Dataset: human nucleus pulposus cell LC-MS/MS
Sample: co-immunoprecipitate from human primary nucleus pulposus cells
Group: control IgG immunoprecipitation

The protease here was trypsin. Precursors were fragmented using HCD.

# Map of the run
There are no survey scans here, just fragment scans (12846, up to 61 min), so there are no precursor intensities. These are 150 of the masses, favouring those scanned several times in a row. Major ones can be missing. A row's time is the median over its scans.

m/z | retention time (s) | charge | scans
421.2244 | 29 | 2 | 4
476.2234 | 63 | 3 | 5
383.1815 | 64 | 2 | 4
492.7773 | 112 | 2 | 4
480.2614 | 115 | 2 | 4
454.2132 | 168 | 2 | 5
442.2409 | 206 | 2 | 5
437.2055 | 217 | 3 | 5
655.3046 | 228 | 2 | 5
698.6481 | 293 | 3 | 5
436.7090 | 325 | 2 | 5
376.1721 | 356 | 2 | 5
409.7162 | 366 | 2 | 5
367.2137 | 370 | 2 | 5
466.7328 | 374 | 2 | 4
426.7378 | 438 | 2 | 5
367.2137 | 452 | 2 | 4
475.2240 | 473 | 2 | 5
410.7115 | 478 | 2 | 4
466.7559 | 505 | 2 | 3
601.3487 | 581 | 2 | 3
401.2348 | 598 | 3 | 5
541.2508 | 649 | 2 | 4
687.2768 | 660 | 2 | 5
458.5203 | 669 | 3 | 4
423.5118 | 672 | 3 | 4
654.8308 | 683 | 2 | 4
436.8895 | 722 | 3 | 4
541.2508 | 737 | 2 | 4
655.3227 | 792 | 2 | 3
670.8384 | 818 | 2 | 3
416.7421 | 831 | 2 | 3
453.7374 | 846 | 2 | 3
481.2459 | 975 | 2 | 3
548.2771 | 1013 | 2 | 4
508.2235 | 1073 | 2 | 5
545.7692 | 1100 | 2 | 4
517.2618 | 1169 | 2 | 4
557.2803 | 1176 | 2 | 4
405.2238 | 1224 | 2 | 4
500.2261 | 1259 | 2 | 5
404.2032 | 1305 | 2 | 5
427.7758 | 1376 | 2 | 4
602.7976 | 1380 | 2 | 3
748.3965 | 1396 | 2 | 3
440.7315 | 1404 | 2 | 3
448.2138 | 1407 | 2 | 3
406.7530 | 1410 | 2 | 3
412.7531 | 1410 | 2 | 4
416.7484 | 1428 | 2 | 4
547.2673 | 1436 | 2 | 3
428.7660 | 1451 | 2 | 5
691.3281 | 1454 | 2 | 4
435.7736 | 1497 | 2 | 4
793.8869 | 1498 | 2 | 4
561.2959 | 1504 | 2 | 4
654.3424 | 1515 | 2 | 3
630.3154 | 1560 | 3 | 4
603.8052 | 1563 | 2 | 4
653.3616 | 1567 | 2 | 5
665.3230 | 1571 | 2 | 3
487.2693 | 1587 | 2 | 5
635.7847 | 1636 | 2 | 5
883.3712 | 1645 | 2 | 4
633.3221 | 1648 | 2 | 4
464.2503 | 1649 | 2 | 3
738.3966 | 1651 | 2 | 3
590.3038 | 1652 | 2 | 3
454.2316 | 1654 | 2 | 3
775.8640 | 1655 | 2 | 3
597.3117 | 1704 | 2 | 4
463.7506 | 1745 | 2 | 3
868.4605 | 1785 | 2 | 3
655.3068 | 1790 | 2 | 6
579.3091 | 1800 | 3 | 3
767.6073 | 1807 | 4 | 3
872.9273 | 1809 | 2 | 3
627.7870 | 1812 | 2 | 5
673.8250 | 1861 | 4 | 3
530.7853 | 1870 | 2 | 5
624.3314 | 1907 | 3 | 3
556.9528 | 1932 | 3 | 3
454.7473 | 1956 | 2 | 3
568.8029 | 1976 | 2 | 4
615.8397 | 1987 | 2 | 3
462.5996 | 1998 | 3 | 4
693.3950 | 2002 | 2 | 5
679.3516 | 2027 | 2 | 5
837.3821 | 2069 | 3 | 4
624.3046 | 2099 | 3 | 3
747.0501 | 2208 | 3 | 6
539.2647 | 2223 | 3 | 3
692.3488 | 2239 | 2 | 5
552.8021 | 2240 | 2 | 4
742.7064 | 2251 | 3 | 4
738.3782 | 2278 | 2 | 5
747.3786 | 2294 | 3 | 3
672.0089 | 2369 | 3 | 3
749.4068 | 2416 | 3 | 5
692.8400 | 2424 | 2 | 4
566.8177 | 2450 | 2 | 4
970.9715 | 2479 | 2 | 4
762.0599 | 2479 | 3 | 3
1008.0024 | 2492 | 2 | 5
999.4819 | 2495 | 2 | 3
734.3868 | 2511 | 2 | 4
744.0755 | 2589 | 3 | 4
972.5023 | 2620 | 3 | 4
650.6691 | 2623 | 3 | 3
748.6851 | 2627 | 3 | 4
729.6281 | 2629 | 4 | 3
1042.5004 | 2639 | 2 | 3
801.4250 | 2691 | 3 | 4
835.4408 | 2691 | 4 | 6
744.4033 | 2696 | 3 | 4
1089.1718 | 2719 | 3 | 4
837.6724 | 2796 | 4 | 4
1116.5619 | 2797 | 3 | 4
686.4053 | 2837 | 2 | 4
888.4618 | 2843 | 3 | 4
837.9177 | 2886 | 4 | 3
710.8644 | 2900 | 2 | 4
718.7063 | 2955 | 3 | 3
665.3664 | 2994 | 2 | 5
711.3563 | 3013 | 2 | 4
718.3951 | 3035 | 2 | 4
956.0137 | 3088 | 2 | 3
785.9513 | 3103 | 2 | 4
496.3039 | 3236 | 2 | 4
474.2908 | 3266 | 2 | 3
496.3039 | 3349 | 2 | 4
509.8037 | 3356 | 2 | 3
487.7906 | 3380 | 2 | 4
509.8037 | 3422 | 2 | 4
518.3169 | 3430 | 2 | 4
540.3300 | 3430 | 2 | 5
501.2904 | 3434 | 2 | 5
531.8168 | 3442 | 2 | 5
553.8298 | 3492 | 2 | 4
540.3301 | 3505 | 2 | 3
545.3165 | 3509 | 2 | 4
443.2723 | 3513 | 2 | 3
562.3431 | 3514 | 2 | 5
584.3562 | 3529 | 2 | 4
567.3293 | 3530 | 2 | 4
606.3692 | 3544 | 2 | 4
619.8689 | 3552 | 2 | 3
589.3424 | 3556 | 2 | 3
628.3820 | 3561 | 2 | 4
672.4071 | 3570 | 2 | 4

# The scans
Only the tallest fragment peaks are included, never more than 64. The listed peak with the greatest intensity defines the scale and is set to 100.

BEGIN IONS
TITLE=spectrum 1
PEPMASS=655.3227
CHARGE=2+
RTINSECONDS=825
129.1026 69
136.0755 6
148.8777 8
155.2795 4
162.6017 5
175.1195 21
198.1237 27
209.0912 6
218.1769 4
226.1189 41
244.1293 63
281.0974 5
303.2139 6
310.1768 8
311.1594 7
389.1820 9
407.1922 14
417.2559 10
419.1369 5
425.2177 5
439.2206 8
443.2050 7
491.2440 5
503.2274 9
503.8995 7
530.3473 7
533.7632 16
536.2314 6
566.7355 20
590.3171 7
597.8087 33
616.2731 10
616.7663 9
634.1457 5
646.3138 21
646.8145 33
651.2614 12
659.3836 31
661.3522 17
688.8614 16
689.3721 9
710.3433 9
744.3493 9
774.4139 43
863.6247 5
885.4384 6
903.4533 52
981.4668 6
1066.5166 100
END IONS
Hits:
#1 (+27.99)-SKYEDEINKR - medium
#2 S(+27.99)KYEDEINKR - very low
The site of the modification is ambiguous.
Fragment assignments, assuming the first: 175.1195 (y(1)), 303.2139 (y(2)), 417.2559 (y(3)), 659.3836 (y(5)), 774.4139 (y(6)), 903.4533 (y(7)), 1066.5166 (y(8)), 533.7632 (y(8) 2+), 597.8087 (y(9) 2+), 244.1293 (b(2)), 407.1922 (b(3)), 536.2314 (b(4)), 651.2614 (b(5)), 885.4384 (y(7)-H2O), 226.1189 (b(2)-H2O), 389.1820 (b(3)-H2O), 646.3138 (prec-H2O 2+), 646.8145 (prec-NH3 2+), 136.0755 (immonium Y)

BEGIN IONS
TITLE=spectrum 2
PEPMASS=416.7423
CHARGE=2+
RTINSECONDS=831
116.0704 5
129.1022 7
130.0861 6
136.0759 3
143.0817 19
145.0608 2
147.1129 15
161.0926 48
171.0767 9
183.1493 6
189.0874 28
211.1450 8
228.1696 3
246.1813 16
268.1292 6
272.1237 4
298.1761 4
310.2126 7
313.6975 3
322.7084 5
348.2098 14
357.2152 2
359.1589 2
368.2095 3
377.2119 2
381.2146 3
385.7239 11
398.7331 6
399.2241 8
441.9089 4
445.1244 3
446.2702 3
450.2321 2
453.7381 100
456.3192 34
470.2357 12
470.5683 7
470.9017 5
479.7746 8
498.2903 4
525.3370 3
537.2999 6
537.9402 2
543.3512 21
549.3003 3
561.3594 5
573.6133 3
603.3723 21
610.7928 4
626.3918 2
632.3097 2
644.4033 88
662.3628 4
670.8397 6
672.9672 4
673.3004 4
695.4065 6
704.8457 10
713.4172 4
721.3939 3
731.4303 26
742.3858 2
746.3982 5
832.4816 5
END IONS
Hits:
#1 TSTSPIVK - high
Fragment assignments: 147.1129 (y(1)), 246.1813 (y(2)), 456.3192 (y(4)), 543.3512 (y(5)), 644.4033 (y(6)), 731.4303 (y(7)), 189.0874 (b(2)), 129.1022 (y(1)-H2O), 130.0861 (y(1)-NH3), 228.1696 (y(2)-H2O), 525.3370 (y(5)-H2O), 626.3918 (y(6)-H2O), 313.6975 (y(6)-H2O 2+), 713.4172 (y(7)-H2O), 357.2152 (y(7)-H2O 2+), 171.0767 (b(2)-H2O), 272.1237 (b(3)-H2O), 359.1589 (b(4)-H2O), 161.0926 (a(2)), 832.4816 (prec), 183.1493 (int. PI-CO), 211.1450 (int. PI), 298.1761 (int. SPI), 310.2126 (int. PIV), 399.2241 (int. TSPI)

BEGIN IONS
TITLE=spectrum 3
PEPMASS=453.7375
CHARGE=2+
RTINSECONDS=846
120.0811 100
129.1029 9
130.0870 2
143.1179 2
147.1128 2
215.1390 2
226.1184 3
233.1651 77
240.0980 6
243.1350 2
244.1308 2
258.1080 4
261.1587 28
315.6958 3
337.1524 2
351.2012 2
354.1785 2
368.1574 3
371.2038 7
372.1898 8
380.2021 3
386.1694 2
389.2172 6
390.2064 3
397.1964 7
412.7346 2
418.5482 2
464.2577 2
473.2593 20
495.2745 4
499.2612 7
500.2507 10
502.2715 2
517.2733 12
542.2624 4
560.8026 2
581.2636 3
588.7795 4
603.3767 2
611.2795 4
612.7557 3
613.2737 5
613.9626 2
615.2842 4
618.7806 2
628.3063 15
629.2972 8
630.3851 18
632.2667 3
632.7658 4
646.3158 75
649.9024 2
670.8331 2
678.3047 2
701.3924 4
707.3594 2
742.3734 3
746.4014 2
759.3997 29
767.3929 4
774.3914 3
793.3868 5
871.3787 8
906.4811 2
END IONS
Hits:
#1 FLEQQNK - high
Fragment assignments: 147.1128 (y(1)), 389.2172 (y(3)), 517.2733 (y(4)), 759.3997 (y(6)), 380.2021 (y(6) 2+), 261.1587 (b(2)), 390.2064 (b(3)), 646.3158 (b(5)), 129.1029 (y(1)-H2O), 130.0870 (y(1)-NH3), 244.1308 (y(2)-NH3), 499.2612 (y(4)-H2O), 742.3734 (y(6)-NH3), 371.2038 (y(6)-H2O 2+), 372.1898 (b(3)-H2O), 500.2507 (b(4)-H2O), 628.3063 (b(5)-H2O), 629.2972 (b(5)-NH3), 233.1651 (a(2)), 215.1390 (int. LE-CO), 240.0980 (int. EQ-H2O), 243.1350 (int. LE), 258.1080 (int. EQ), 368.1574 (int. EQQ-H2O), 386.1694 (int. EQQ), 120.0811 (immonium F)

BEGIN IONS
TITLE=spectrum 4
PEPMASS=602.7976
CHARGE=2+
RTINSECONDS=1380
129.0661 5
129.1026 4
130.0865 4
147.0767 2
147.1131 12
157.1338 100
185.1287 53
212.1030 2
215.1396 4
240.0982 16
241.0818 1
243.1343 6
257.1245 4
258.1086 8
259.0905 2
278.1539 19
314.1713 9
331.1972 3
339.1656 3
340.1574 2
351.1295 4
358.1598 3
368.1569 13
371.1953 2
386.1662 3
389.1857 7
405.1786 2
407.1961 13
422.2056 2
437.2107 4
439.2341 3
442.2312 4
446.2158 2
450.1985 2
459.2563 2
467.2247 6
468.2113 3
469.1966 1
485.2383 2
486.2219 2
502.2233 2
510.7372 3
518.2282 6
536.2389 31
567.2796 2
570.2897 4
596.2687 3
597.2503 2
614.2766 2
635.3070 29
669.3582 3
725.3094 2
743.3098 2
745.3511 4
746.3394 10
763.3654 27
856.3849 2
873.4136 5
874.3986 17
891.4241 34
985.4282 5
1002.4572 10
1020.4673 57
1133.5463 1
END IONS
Hits:
#1 ALEQQVEEMK - high
Fragment assignments: 147.1131 (y(1)), 278.1539 (y(2)), 407.1961 (y(3)), 536.2389 (y(4)), 635.3070 (y(5)), 763.3654 (y(6)), 891.4241 (y(7)), 446.2158 (y(7) 2+), 1020.4673 (y(8)), 510.7372 (y(8) 2+), 1133.5463 (y(9)), 567.2796 (y(9) 2+), 185.1287 (b(2)), 314.1713 (b(3)), 442.2312 (b(4)), 570.2897 (b(5)), 669.3582 (b(6)), 129.1026 (y(1)-H2O), 130.0865 (y(1)-NH3), 389.1857 (y(3)-H2O), 518.2282 (y(4)-H2O), 745.3511 (y(6)-H2O), 746.3394 (y(6)-NH3), 873.4136 (y(7)-H2O), 874.3986 (y(7)-NH3), 437.2107 (y(7)-H2O 2+), 1002.4572 (y(8)-H2O), 502.2233 (y(8)-NH3 2+), 157.1338 (a(2)), 215.1396 (int. LE-CO), 240.0982 (int. EQ-H2O), 241.0818 (int. EE-H2O), 243.1343 (int. LE), 257.1245 (int. QQ), 258.1086 (int. EQ), 259.0905 (int. EE), 358.1598 (int. VEE), 368.1569 (int. EQQ-H2O), 371.1953 (int. LEQ), 386.1662 (int. EQQ), 485.2383 (int. EQQV), 486.2219 (int. QVEE)

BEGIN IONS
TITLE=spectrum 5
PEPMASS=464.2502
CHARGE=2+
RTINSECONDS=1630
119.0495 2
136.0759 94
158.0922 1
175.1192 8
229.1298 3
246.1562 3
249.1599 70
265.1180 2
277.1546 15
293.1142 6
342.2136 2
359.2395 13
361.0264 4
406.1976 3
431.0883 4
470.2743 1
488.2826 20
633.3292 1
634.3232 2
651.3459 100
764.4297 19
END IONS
Hits:
#1 YLYEIAR - high
Fragment assignments: 175.1192 (y(1)), 246.1562 (y(2)), 359.2395 (y(3)), 488.2826 (y(4)), 651.3459 (y(5)), 764.4297 (y(6)), 277.1546 (b(2)), 158.0922 (y(1)-NH3), 229.1298 (y(2)-NH3), 342.2136 (y(3)-NH3), 470.2743 (y(4)-H2O), 633.3292 (y(5)-H2O), 634.3232 (y(5)-NH3), 249.1599 (a(2)), 265.1180 (int. YE-CO), 293.1142 (int. YE), 406.1976 (int. LYE), 136.0759 (immonium Y)

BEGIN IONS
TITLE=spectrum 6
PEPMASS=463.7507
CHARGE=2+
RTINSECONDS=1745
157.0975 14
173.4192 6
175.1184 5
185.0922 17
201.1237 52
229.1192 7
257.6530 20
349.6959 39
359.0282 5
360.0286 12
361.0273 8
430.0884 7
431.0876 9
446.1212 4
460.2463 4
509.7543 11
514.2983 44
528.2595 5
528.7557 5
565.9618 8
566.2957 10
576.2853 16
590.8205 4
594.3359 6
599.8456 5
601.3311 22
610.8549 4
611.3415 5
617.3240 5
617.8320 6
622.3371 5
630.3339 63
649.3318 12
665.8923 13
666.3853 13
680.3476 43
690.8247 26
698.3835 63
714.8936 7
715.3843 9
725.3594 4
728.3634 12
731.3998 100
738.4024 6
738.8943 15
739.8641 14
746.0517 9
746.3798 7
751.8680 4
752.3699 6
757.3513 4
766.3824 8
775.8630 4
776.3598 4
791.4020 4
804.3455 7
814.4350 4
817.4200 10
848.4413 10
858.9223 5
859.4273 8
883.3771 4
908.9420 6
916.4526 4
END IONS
Hits:
#1 DLPSPIER - fairly high
Fragment assignments: 175.1184 (y(1)), 514.2983 (y(4)), 257.6530 (y(4) 2+), 601.3311 (y(5)), 698.3835 (y(6)), 349.6959 (y(6) 2+), 229.1192 (b(2)), 201.1237 (a(2))

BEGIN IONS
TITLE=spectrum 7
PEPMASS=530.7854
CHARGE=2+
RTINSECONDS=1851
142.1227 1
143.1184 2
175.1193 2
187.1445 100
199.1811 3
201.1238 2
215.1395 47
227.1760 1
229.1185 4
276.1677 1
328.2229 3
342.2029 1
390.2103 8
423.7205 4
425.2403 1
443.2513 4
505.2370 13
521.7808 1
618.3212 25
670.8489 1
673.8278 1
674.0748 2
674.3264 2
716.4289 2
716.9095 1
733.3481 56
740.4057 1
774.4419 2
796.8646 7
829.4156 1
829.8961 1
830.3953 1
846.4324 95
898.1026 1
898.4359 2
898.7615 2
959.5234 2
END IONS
Hits:
#1 TLLDIDNTR - high
Fragment assignments: 175.1193 (y(1)), 276.1677 (y(2)), 390.2103 (y(3)), 505.2370 (y(4)), 618.3212 (y(5)), 733.3481 (y(6)), 846.4324 (y(7)), 423.7205 (y(7) 2+), 959.5234 (y(8)), 215.1395 (b(2)), 328.2229 (b(3)), 443.2513 (b(4)), 425.2403 (b(4)-H2O), 187.1445 (a(2)), 521.7808 (prec-H2O 2+), 199.1811 (int. LL-CO), 201.1238 (int. LD-CO), 227.1760 (int. LL), 229.1185 (int. LD), 342.2029 (int. LLD)

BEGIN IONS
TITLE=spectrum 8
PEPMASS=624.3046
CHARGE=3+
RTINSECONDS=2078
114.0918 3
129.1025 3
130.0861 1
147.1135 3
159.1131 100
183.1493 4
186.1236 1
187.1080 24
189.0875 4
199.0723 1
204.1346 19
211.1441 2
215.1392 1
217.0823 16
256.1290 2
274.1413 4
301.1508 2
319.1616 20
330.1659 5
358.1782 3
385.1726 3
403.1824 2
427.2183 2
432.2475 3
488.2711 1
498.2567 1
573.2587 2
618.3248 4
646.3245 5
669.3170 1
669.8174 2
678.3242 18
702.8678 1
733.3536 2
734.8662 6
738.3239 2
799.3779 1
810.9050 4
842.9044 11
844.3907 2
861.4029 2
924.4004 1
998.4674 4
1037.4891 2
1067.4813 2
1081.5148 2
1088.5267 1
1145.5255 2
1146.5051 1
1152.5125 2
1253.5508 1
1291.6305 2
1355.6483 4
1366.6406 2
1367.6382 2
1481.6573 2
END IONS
Hits:
#1 SVSELPIM(+15.99)HQDWLN(+0.98)GK - fairly high
Fragment assignments: 147.1135 (y(1)), 204.1346 (y(2)), 319.1616 (y(3)), 432.2475 (y(4)), 618.3248 (y(5)), 733.3536 (y(6)), 861.4029 (y(7)), 998.4674 (y(8)), 573.2587 (y(9) 2+), 1355.6483 (y(11)), 678.3242 (y(11) 2+), 734.8662 (y(12) 2+), 799.3779 (y(13) 2+), 842.9044 (y(14) 2+), 187.1080 (b(2)), 274.1413 (b(3)), 403.1824 (b(4)), 129.1025 (y(1)-H2O), 130.0861 (y(1)-NH3), 186.1236 (y(2)-H2O), 301.1508 (y(5)-NH3 2+), 358.1782 (y(6)-H2O 2+), 844.3907 (y(7)-NH3), 1081.5148 (y(9)-CH4SO), 646.3245 (y(11)-CH4SO 2+), 669.3170 (y(11)-H2O 2+), 669.8174 (y(11)-NH3 2+), 702.8678 (y(12)-CH4SO 2+), 810.9050 (y(14)-CH4SO 2+), 256.1290 (b(3)-H2O), 385.1726 (b(4)-H2O), 498.2567 (b(5)-H2O), 159.1131 (a(2)), 183.1493 (int. LP-CO), 189.0875 (int. SE-CO), 199.0723 (int. SE-H2O), 211.1441 (int. LP), 217.0823 (int. SE), 330.1659 (int. SEL), 427.2183 (int. SELP), 738.3239 (int. PIM(+15.99)HQD)

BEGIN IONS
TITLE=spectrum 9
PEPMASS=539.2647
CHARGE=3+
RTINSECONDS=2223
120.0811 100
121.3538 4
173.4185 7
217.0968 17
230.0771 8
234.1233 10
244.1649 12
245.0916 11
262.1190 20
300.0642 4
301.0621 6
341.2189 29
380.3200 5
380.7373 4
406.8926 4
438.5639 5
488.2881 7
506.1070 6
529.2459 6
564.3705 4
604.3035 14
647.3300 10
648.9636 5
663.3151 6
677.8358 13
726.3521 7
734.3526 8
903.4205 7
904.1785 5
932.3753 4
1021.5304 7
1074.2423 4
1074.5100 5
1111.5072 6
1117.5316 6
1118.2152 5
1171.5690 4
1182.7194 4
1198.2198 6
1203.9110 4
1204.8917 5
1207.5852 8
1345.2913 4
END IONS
Hits:
#1 FNFGEEEFKFPPK - high
Fragment assignments: 244.1649 (y(2)), 341.2189 (y(3)), 488.2881 (y(4)), 1021.5304 (y(8)), 1207.5852 (y(10)), 604.3035 (y(10) 2+), 677.8358 (y(11) 2+), 262.1190 (b(2)), 726.3521 (y(12)-NH3 2+), 245.0916 (b(2)-NH3), 234.1233 (a(2)), 120.0811 (immonium F)

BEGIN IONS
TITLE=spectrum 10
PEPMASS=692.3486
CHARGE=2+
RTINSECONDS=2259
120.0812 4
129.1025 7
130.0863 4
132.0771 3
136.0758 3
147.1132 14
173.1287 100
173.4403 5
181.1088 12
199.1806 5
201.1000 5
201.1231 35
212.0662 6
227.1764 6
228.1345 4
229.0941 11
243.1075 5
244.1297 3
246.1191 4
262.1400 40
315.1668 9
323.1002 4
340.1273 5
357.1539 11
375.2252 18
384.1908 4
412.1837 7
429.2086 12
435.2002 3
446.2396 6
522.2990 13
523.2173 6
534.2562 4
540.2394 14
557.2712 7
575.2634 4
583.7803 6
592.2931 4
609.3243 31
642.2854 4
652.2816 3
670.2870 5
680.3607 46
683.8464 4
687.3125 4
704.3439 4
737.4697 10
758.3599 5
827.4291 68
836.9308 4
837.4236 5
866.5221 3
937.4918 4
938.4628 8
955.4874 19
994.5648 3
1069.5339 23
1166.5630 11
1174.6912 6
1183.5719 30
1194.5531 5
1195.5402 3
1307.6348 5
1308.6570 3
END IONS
Hits:
#1 SLNNQFASFIDK - high
Fragment assignments: 147.1132 (y(1)), 262.1400 (y(2)), 375.2252 (y(3)), 522.2990 (y(4)), 609.3243 (y(5)), 680.3607 (y(6)), 827.4291 (y(7)), 955.4874 (y(8)), 1069.5339 (y(9)), 1183.5719 (y(10)), 592.2931 (y(10) 2+), 201.1231 (b(2)), 315.1668 (b(3)), 429.2086 (b(4)), 557.2712 (b(5)), 704.3439 (b(6)), 129.1025 (y(1)-H2O), 130.0863 (y(1)-NH3), 244.1297 (y(2)-H2O), 937.4918 (y(8)-H2O), 938.4628 (y(8)-NH3), 1166.5630 (y(10)-NH3), 583.7803 (y(10)-NH3 2+), 412.1837 (b(4)-NH3), 540.2394 (b(5)-NH3), 687.3125 (b(6)-NH3), 758.3599 (b(7)-NH3), 173.1287 (a(2)), 683.8464 (prec-NH3 2+), 201.1000 (int. NN-CO), 228.1345 (int. LN), 229.0941 (int. NN), 243.1075 (int. NQ), 357.1539 (int. NNQ), 120.0812 (immonium F)

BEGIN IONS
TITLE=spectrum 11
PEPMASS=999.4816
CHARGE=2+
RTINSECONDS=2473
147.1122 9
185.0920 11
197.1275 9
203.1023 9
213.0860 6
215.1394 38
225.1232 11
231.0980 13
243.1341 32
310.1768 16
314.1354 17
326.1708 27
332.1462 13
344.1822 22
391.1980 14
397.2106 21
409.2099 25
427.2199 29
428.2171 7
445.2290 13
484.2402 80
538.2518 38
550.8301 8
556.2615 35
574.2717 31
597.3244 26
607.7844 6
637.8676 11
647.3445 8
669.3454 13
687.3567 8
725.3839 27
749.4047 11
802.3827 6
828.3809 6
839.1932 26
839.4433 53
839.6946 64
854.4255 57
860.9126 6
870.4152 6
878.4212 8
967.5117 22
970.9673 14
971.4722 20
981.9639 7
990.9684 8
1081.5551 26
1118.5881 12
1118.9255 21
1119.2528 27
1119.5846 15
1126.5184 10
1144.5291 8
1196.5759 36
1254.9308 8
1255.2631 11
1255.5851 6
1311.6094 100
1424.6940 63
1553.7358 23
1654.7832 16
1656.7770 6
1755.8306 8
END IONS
Hits:
#1 ELTTEIDN(+0.98)NIEQISSYK - high
Fragment assignments: 147.1122 (y(1)), 310.1768 (y(2)), 397.2106 (y(3)), 484.2402 (y(4)), 597.3244 (y(5)), 725.3839 (y(6)), 854.4255 (y(7)), 967.5117 (y(8)), 1081.5551 (y(9)), 1196.5759 (y(10)), 1311.6094 (y(11)), 1424.6940 (y(12)), 1553.7358 (y(13)), 1654.7832 (y(14)), 1755.8306 (y(15)), 878.4212 (y(15) 2+), 243.1341 (b(2)), 344.1822 (b(3)), 445.2290 (b(4)), 574.2717 (b(5)), 687.3567 (b(6)), 802.3827 (b(7)), 1144.5291 (b(10)), 225.1232 (b(2)-H2O), 326.1708 (b(3)-H2O), 427.2199 (b(4)-H2O), 556.2615 (b(5)-H2O), 669.3454 (b(6)-H2O), 1126.5184 (b(10)-H2O), 215.1394 (a(2)), 990.9684 (prec-NH3 2+), 185.0920 (int. TT-H2O), 203.1023 (int. TT), 213.0860 (int. TE-H2O), 231.0980 (int. TE), 314.1354 (int. TTE-H2O), 332.1462 (int. TTE)

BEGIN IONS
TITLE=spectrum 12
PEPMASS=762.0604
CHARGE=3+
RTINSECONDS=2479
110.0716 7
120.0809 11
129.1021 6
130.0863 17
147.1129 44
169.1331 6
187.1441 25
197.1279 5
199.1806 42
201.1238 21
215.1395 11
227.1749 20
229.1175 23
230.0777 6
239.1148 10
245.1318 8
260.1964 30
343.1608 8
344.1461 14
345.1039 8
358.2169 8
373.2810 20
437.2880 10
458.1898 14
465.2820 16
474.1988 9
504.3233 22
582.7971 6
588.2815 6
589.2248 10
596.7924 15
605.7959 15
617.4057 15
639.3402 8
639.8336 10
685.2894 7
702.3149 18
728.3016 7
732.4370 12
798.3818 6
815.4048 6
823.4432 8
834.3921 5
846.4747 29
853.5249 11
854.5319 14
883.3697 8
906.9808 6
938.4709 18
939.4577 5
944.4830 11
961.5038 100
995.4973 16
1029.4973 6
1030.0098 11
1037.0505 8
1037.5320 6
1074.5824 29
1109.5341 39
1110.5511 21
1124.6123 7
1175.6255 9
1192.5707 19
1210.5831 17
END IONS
Hits:
#1 IITHPNFN(+0.98)GNTLDNDIMLIK - high
Fragment assignments: 147.1129 (y(1)), 260.1964 (y(2)), 373.2810 (y(3)), 187.1441 (y(3) 2+), 504.3233 (y(4)), 617.4057 (y(5)), 732.4370 (y(6)), 846.4747 (y(7)), 961.5038 (y(8)), 1074.5824 (y(9)), 1175.6255 (y(10)), 1029.4973 (y(18) 2+), 227.1749 (b(2)), 465.2820 (b(4)), 823.4432 (b(7)), 938.4709 (b(8)), 995.4973 (b(9)), 1109.5341 (b(10)), 1210.5831 (b(11)), 605.7959 (b(11) 2+), 834.3921 (b(15) 2+), 129.1021 (y(1)-H2O), 130.0863 (y(1)-NH3), 944.4830 (y(8)-NH3), 1192.5707 (b(11)-H2O), 596.7924 (b(11)-H2O 2+), 199.1806 (a(2)), 437.2880 (a(4)), 197.1279 (int. IT-H2O), 201.1238 (int. LD-CO), 215.1395 (int. IT), 229.1175 (int. LD), 230.0777 (int. DN), 239.1148 (int. TH), 245.1318 (int. IM), 343.1608 (int. LDN), 345.1039 (int. DND), 358.2169 (int. IML), 458.1898 (int. LDND), 474.1988 (int. PNFN(+0.98)), 110.0716 (immonium H), 120.0809 (immonium F)

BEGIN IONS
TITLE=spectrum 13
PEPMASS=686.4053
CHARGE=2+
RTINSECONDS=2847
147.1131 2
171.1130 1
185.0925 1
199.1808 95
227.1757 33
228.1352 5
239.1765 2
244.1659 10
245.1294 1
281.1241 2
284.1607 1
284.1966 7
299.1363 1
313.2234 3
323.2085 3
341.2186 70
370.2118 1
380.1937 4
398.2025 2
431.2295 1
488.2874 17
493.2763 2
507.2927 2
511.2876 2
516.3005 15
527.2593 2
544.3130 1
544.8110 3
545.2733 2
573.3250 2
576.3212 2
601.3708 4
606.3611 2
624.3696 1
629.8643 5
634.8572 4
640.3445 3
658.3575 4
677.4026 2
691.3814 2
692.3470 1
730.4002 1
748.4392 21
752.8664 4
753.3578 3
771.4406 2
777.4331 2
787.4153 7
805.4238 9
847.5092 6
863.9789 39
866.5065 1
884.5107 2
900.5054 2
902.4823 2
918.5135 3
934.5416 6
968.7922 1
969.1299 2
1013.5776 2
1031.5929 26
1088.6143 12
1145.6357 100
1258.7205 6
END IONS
Hits:
#1 LLGGPSVFIFPPK - low
#2 ILGGPSVFIFPPK - low
#3 LLGGPSVFLFPPK - very low
These differ only by I and L, which have the same mass.
Fragment assignments, assuming the first: 147.1131 (y(1)), 244.1659 (y(2)), 488.2874 (y(4)), 601.3708 (y(5)), 748.4392 (y(6)), 847.5092 (y(7)), 934.5416 (y(8)), 516.3005 (y(9) 2+), 1088.6143 (y(10)), 544.8110 (y(10) 2+), 1145.6357 (y(11)), 573.3250 (y(11) 2+), 1258.7205 (y(12)), 629.8643 (y(12) 2+), 227.1757 (b(2)), 284.1966 (b(3)), 341.2186 (b(4)), 624.3696 (b(7)), 771.4406 (b(8)), 1031.5929 (b(10)), 323.2085 (b(4)-H2O), 507.2927 (b(6)-H2O), 606.3611 (b(7)-H2O), 866.5065 (b(9)-H2O), 1013.5776 (b(10)-H2O), 199.1808 (a(2)), 313.2234 (a(4)), 677.4026 (prec-H2O 2+), 171.1130 (int. LG), 185.0925 (int. PS), 228.1352 (int. LGG), 245.1294 (int. FP), 284.1607 (int. PSV), 299.1363 (int. GGPS), 431.2295 (int. PSVF), 544.3130 (int. PSVFI), 691.3814 (int. PSVFIF)

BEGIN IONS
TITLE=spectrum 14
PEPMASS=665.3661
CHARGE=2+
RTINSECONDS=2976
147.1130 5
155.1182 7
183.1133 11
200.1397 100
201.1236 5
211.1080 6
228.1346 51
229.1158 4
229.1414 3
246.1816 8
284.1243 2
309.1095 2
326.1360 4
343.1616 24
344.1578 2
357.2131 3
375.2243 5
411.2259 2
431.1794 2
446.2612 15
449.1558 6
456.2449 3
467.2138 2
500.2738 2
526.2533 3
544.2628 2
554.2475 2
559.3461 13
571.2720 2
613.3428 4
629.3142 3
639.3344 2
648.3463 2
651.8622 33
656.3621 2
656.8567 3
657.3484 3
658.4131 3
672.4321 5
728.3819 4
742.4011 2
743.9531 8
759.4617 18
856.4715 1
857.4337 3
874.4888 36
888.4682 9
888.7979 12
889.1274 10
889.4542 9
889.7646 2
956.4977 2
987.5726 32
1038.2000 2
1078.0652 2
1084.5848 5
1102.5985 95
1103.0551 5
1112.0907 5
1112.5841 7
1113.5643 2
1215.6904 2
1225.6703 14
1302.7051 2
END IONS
Hits:
#1 NLDLDSIIAEVK - high
Fragment assignments: 147.1130 (y(1)), 246.1816 (y(2)), 375.2243 (y(3)), 446.2612 (y(4)), 559.3461 (y(5)), 672.4321 (y(6)), 759.4617 (y(7)), 874.4888 (y(8)), 987.5726 (y(9)), 1102.5985 (y(10)), 1215.6904 (y(11)), 228.1346 (b(2)), 343.1616 (b(3)), 456.2449 (b(4)), 571.2720 (b(5)), 357.2131 (y(3)-H2O), 856.4715 (y(8)-H2O), 1084.5848 (y(10)-H2O), 211.1080 (b(2)-NH3), 326.1360 (b(3)-NH3), 554.2475 (b(5)-NH3), 200.1397 (a(2)), 656.3621 (prec-H2O 2+), 656.8567 (prec-NH3 2+), 183.1133 (int. SI-H2O), 201.1236 (int. SI), 431.1794 (int. DLDS)

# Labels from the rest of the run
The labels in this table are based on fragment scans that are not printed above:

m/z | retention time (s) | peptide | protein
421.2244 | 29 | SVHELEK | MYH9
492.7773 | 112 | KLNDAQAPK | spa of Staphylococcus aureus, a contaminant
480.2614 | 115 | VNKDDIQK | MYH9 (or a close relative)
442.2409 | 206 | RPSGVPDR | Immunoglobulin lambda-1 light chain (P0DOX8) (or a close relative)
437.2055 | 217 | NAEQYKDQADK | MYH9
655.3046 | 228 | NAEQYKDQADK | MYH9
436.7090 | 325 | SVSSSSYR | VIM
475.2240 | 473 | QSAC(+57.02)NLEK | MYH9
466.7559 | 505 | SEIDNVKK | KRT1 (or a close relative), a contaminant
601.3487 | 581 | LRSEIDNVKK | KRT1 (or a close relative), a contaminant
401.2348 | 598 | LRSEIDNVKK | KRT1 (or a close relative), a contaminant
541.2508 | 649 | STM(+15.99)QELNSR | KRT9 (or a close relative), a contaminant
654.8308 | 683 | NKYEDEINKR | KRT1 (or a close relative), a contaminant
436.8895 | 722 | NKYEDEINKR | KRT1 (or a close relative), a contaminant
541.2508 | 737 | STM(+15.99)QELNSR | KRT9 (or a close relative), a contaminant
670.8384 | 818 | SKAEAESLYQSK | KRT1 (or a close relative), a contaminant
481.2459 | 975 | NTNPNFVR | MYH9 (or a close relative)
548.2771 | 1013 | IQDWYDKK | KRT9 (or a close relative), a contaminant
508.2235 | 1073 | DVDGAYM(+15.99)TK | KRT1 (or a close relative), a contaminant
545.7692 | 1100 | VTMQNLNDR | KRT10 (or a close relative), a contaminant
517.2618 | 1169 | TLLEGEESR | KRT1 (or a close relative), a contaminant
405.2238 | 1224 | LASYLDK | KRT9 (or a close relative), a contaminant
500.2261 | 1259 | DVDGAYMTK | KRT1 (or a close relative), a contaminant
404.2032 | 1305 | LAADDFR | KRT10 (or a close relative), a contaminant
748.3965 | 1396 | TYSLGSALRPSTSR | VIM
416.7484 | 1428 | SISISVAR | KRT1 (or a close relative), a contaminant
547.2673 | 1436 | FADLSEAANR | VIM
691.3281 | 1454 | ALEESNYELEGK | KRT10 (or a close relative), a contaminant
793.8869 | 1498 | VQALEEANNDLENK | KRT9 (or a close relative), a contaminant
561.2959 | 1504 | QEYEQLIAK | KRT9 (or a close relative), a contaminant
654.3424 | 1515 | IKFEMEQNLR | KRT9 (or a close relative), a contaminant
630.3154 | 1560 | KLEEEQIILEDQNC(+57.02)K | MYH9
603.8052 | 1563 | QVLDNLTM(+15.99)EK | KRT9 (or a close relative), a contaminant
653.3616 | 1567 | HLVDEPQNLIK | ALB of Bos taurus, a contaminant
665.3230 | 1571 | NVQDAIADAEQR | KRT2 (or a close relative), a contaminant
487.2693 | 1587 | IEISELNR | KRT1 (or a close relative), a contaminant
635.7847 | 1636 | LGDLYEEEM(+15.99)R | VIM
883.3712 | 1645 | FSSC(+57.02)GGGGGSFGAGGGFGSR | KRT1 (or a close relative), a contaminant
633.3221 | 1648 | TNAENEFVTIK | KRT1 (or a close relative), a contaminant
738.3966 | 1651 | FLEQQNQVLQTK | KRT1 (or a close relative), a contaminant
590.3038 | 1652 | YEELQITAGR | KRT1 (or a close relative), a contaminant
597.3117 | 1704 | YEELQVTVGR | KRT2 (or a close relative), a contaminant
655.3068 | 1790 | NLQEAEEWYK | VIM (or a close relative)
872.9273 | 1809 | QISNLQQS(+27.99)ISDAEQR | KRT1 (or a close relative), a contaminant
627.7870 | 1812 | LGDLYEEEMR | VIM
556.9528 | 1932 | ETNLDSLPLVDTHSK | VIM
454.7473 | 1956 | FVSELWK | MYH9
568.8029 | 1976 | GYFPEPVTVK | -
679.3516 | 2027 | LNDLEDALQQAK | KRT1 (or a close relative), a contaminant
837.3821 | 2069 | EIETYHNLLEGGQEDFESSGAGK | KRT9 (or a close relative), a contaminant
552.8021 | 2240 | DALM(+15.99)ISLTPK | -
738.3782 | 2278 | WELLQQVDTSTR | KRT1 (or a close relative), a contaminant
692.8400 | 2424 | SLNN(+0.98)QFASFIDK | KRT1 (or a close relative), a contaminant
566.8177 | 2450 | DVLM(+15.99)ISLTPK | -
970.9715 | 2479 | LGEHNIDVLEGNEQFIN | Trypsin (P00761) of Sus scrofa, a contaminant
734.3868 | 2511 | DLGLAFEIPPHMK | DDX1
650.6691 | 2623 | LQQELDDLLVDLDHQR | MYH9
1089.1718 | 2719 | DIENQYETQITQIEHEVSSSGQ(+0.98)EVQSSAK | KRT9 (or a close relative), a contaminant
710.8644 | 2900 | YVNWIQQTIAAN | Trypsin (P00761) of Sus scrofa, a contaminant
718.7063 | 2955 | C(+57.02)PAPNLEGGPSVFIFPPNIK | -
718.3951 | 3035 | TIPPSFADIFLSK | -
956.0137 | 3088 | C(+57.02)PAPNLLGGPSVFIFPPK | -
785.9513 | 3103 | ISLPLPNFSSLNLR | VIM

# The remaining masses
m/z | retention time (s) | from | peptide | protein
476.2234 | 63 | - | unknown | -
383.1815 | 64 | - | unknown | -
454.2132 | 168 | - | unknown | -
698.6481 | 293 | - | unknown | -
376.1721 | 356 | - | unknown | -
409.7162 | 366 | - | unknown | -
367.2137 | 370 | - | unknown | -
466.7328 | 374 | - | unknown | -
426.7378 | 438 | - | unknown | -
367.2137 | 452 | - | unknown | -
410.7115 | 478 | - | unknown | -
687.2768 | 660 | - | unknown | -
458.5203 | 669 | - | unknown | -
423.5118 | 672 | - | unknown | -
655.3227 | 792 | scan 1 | (+27.99)-SKYEDEINKR (site uncertain) | KRT77 (or a close relative), a contaminant
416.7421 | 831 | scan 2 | TSTSPIVK | -
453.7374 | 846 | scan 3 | FLEQQNK | VIM (or a close relative)
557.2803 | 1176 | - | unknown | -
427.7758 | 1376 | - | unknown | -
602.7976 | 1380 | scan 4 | ALEQQVEEMK | MYH9
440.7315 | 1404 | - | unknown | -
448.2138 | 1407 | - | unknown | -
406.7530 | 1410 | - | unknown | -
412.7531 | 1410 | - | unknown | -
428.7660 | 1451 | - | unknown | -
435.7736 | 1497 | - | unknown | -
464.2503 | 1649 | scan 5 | YLYEIAR | ALB of Bos taurus, a contaminant
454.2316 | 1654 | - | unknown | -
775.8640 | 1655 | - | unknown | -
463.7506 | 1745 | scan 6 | DLPSPIER | -
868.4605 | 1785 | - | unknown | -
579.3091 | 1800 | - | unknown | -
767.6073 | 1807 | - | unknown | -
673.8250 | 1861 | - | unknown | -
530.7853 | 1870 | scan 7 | TLLDIDNTR | KRT9 (or a close relative), a contaminant
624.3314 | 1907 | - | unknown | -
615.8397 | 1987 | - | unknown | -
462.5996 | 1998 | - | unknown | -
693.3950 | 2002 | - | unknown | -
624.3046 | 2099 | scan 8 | SVSELPIM(+15.99)HQDWLN(+0.98)GK | -
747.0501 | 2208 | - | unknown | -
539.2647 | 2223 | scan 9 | FNFGEEEFKFPPK | DDX1
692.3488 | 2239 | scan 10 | SLNNQFASFIDK | KRT1 (or a close relative), a contaminant
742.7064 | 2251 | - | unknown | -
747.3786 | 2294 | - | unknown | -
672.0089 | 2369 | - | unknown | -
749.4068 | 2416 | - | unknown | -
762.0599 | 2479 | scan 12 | IITHPNFN(+0.98)GNTLDNDIMLIK | Trypsin (P00761) of Sus scrofa, a contaminant
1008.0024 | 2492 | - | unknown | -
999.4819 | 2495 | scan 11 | ELTTEIDN(+0.98)NIEQISSYK | KRT10 (or a close relative), a contaminant
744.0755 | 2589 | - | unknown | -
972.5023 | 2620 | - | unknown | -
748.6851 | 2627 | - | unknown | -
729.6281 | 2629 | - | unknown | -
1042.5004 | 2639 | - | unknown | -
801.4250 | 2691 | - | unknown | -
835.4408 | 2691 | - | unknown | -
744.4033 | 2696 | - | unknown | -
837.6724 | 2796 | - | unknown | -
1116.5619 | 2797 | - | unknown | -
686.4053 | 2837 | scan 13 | LLGGPSVFIFPPK (I or L uncertain) | -
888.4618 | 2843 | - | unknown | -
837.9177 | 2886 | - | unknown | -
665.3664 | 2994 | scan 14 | NLDLDSIIAEVK | KRT2 (or a close relative), a contaminant
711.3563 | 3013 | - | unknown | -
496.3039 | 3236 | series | likely an ethoxylated polymer, one of a series 44.026 Da apart in neutral mass | -
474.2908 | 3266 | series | likely an ethoxylated polymer, one of a series 44.026 Da apart in neutral mass | -
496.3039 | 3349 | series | likely an ethoxylated polymer, one of a series 44.026 Da apart in neutral mass | -
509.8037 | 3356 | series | likely an ethoxylated polymer, one of a series 44.026 Da apart in neutral mass | -
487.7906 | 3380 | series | likely an ethoxylated polymer, one of a series 44.026 Da apart in neutral mass | -
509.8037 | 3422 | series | likely an ethoxylated polymer, one of a series 44.026 Da apart in neutral mass | -
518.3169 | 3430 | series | likely an ethoxylated polymer, one of a series 44.026 Da apart in neutral mass | -
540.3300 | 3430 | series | likely an ethoxylated polymer, one of a series 44.026 Da apart in neutral mass | -
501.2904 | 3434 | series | likely an ethoxylated polymer, one of a series 44.026 Da apart in neutral mass | -
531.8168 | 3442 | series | likely an ethoxylated polymer, one of a series 44.026 Da apart in neutral mass | -
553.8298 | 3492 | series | likely an ethoxylated polymer, one of a series 44.026 Da apart in neutral mass | -
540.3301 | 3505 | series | likely an ethoxylated polymer, one of a series 44.026 Da apart in neutral mass | -
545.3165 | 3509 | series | likely an ethoxylated polymer, one of a series 44.026 Da apart in neutral mass | -
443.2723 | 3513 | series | likely an ethoxylated polymer, one of a series 44.026 Da apart in neutral mass | -
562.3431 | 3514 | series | likely an ethoxylated polymer, one of a series 44.026 Da apart in neutral mass | -
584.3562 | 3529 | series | likely an ethoxylated polymer, one of a series 44.026 Da apart in neutral mass | -
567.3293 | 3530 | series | likely an ethoxylated polymer, one of a series 44.026 Da apart in neutral mass | -
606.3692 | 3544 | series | likely an ethoxylated polymer, one of a series 44.026 Da apart in neutral mass | -
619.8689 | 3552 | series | likely an ethoxylated polymer, one of a series 44.026 Da apart in neutral mass | -
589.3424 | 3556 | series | likely an ethoxylated polymer, one of a series 44.026 Da apart in neutral mass | -
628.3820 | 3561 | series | likely an ethoxylated polymer, one of a series 44.026 Da apart in neutral mass | -
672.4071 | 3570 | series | likely an ethoxylated polymer, one of a series 44.026 Da apart in neutral mass | -

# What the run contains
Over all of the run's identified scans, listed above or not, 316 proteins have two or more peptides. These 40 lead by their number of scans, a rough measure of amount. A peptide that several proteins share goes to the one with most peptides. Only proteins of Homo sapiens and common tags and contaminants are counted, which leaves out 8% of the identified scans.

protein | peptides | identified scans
Myosin-9 (MYH9, P35579) | 176 | 521
Keratin, type II cytoskeletal 1 (KRT1, P04264), a common contaminant | 87 | 323
Plectin (PLEC, Q15149) | 212 | 256
Keratin, type I cytoskeletal 9 (KRT9, P35527), a common contaminant | 61 | 221
Vimentin (VIM, P08670) | 57 | 213
Keratin, type I cytoskeletal 10 (KRT10, P13645), a common contaminant | 55 | 184
Albumin (ALB, P02769, Bos taurus), a common contaminant | 60 | 125
Keratin, type II cytoskeletal 2 epidermal (KRT2, P35908), a common contaminant | 50 | 115
Fibronectin (FN1, P02751) | 77 | 107
Collagen alpha-1(XIV) chain (COL14A1, Q05707) | 70 | 101
Collagen alpha-3(VI) chain (COL6A3, P12111) | 81 | 94
Myosin-10 (MYH10, P35580) | 73 | 86
Desmoplakin (DSP, P15924) | 65 | 76
Neuroblast differentiation-associated protein AHNAK (AHNAK, Q09666) | 68 | 72
Filamin-A (FLNA, P21333) | 59 | 61
Basement membrane-specific heparan sulfate proteoglycan core protein (HSPG2, P98160) | 55 | 59
ATP-dependent RNA helicase DDX1 (DDX1, Q92499) | 41 | 59
Tenascin (TNC, P24821) | 49 | 58
LIM domain only protein 7 (LMO7, Q8WWI1) | 54 | 57
Unconventional myosin-Ib (MYO1B, O43795) | 45 | 57
Keratin, type I cytoskeletal 14 (KRT14, P02533), a common contaminant | 36 | 57
Actin, cytoplasmic 2 (ACTG1, P63261) | 26 | 57
Keratin, type II cytoskeletal 5 (KRT5, P13647), a common contaminant | 32 | 55
Prelamin-A/C (LMNA, P02545) | 39 | 53
Trypsin (P00761, Sus scrofa), a common contaminant | 16 | 53
Collagen alpha-1(XII) chain (COL12A1, Q99715) | 50 | 52
OTU domain-containing protein 4 (OTUD4, Q01804) | 33 | 42
ATP-dependent RNA helicase DDX3X (DDX3X, O00571) | 32 | 42
Unconventional myosin-Ic (MYO1C, O00159) | 37 | 41
RNA-splicing ligase RtcB homolog (RTCB, Q9Y3I0) | 23 | 38
Immunoglobulin G-binding protein A (spa, P38507, Staphylococcus aureus), a common contaminant | 19 | 37
Myosin phosphatase Rho-interacting protein (MPRIP, Q6WCQ1) | 28 | 33
Keratin, type II cytoskeletal 6A (KRT6A, P02538), a common contaminant | 21 | 30
Keratin, type I cytoskeletal 16 (KRT16, P08779), a common contaminant | 21 | 29
Collagen alpha-1(V) chain (COL5A1, P20908) | 23 | 28
Hornerin (HRNR, Q86YZ3), a common contaminant | 15 | 28
Protein-glutamine gamma-glutamyltransferase 2 (TGM2, P21980) | 24 | 27
Thyroid hormone receptor-associated protein 3 (THRAP3, Q9Y2W1) | 23 | 27
Alpha-actinin-1 (ACTN1, P12814) | 25 | 26
Endoplasmic reticulum chaperone BiP (HSPA5, P11021) | 22 | 25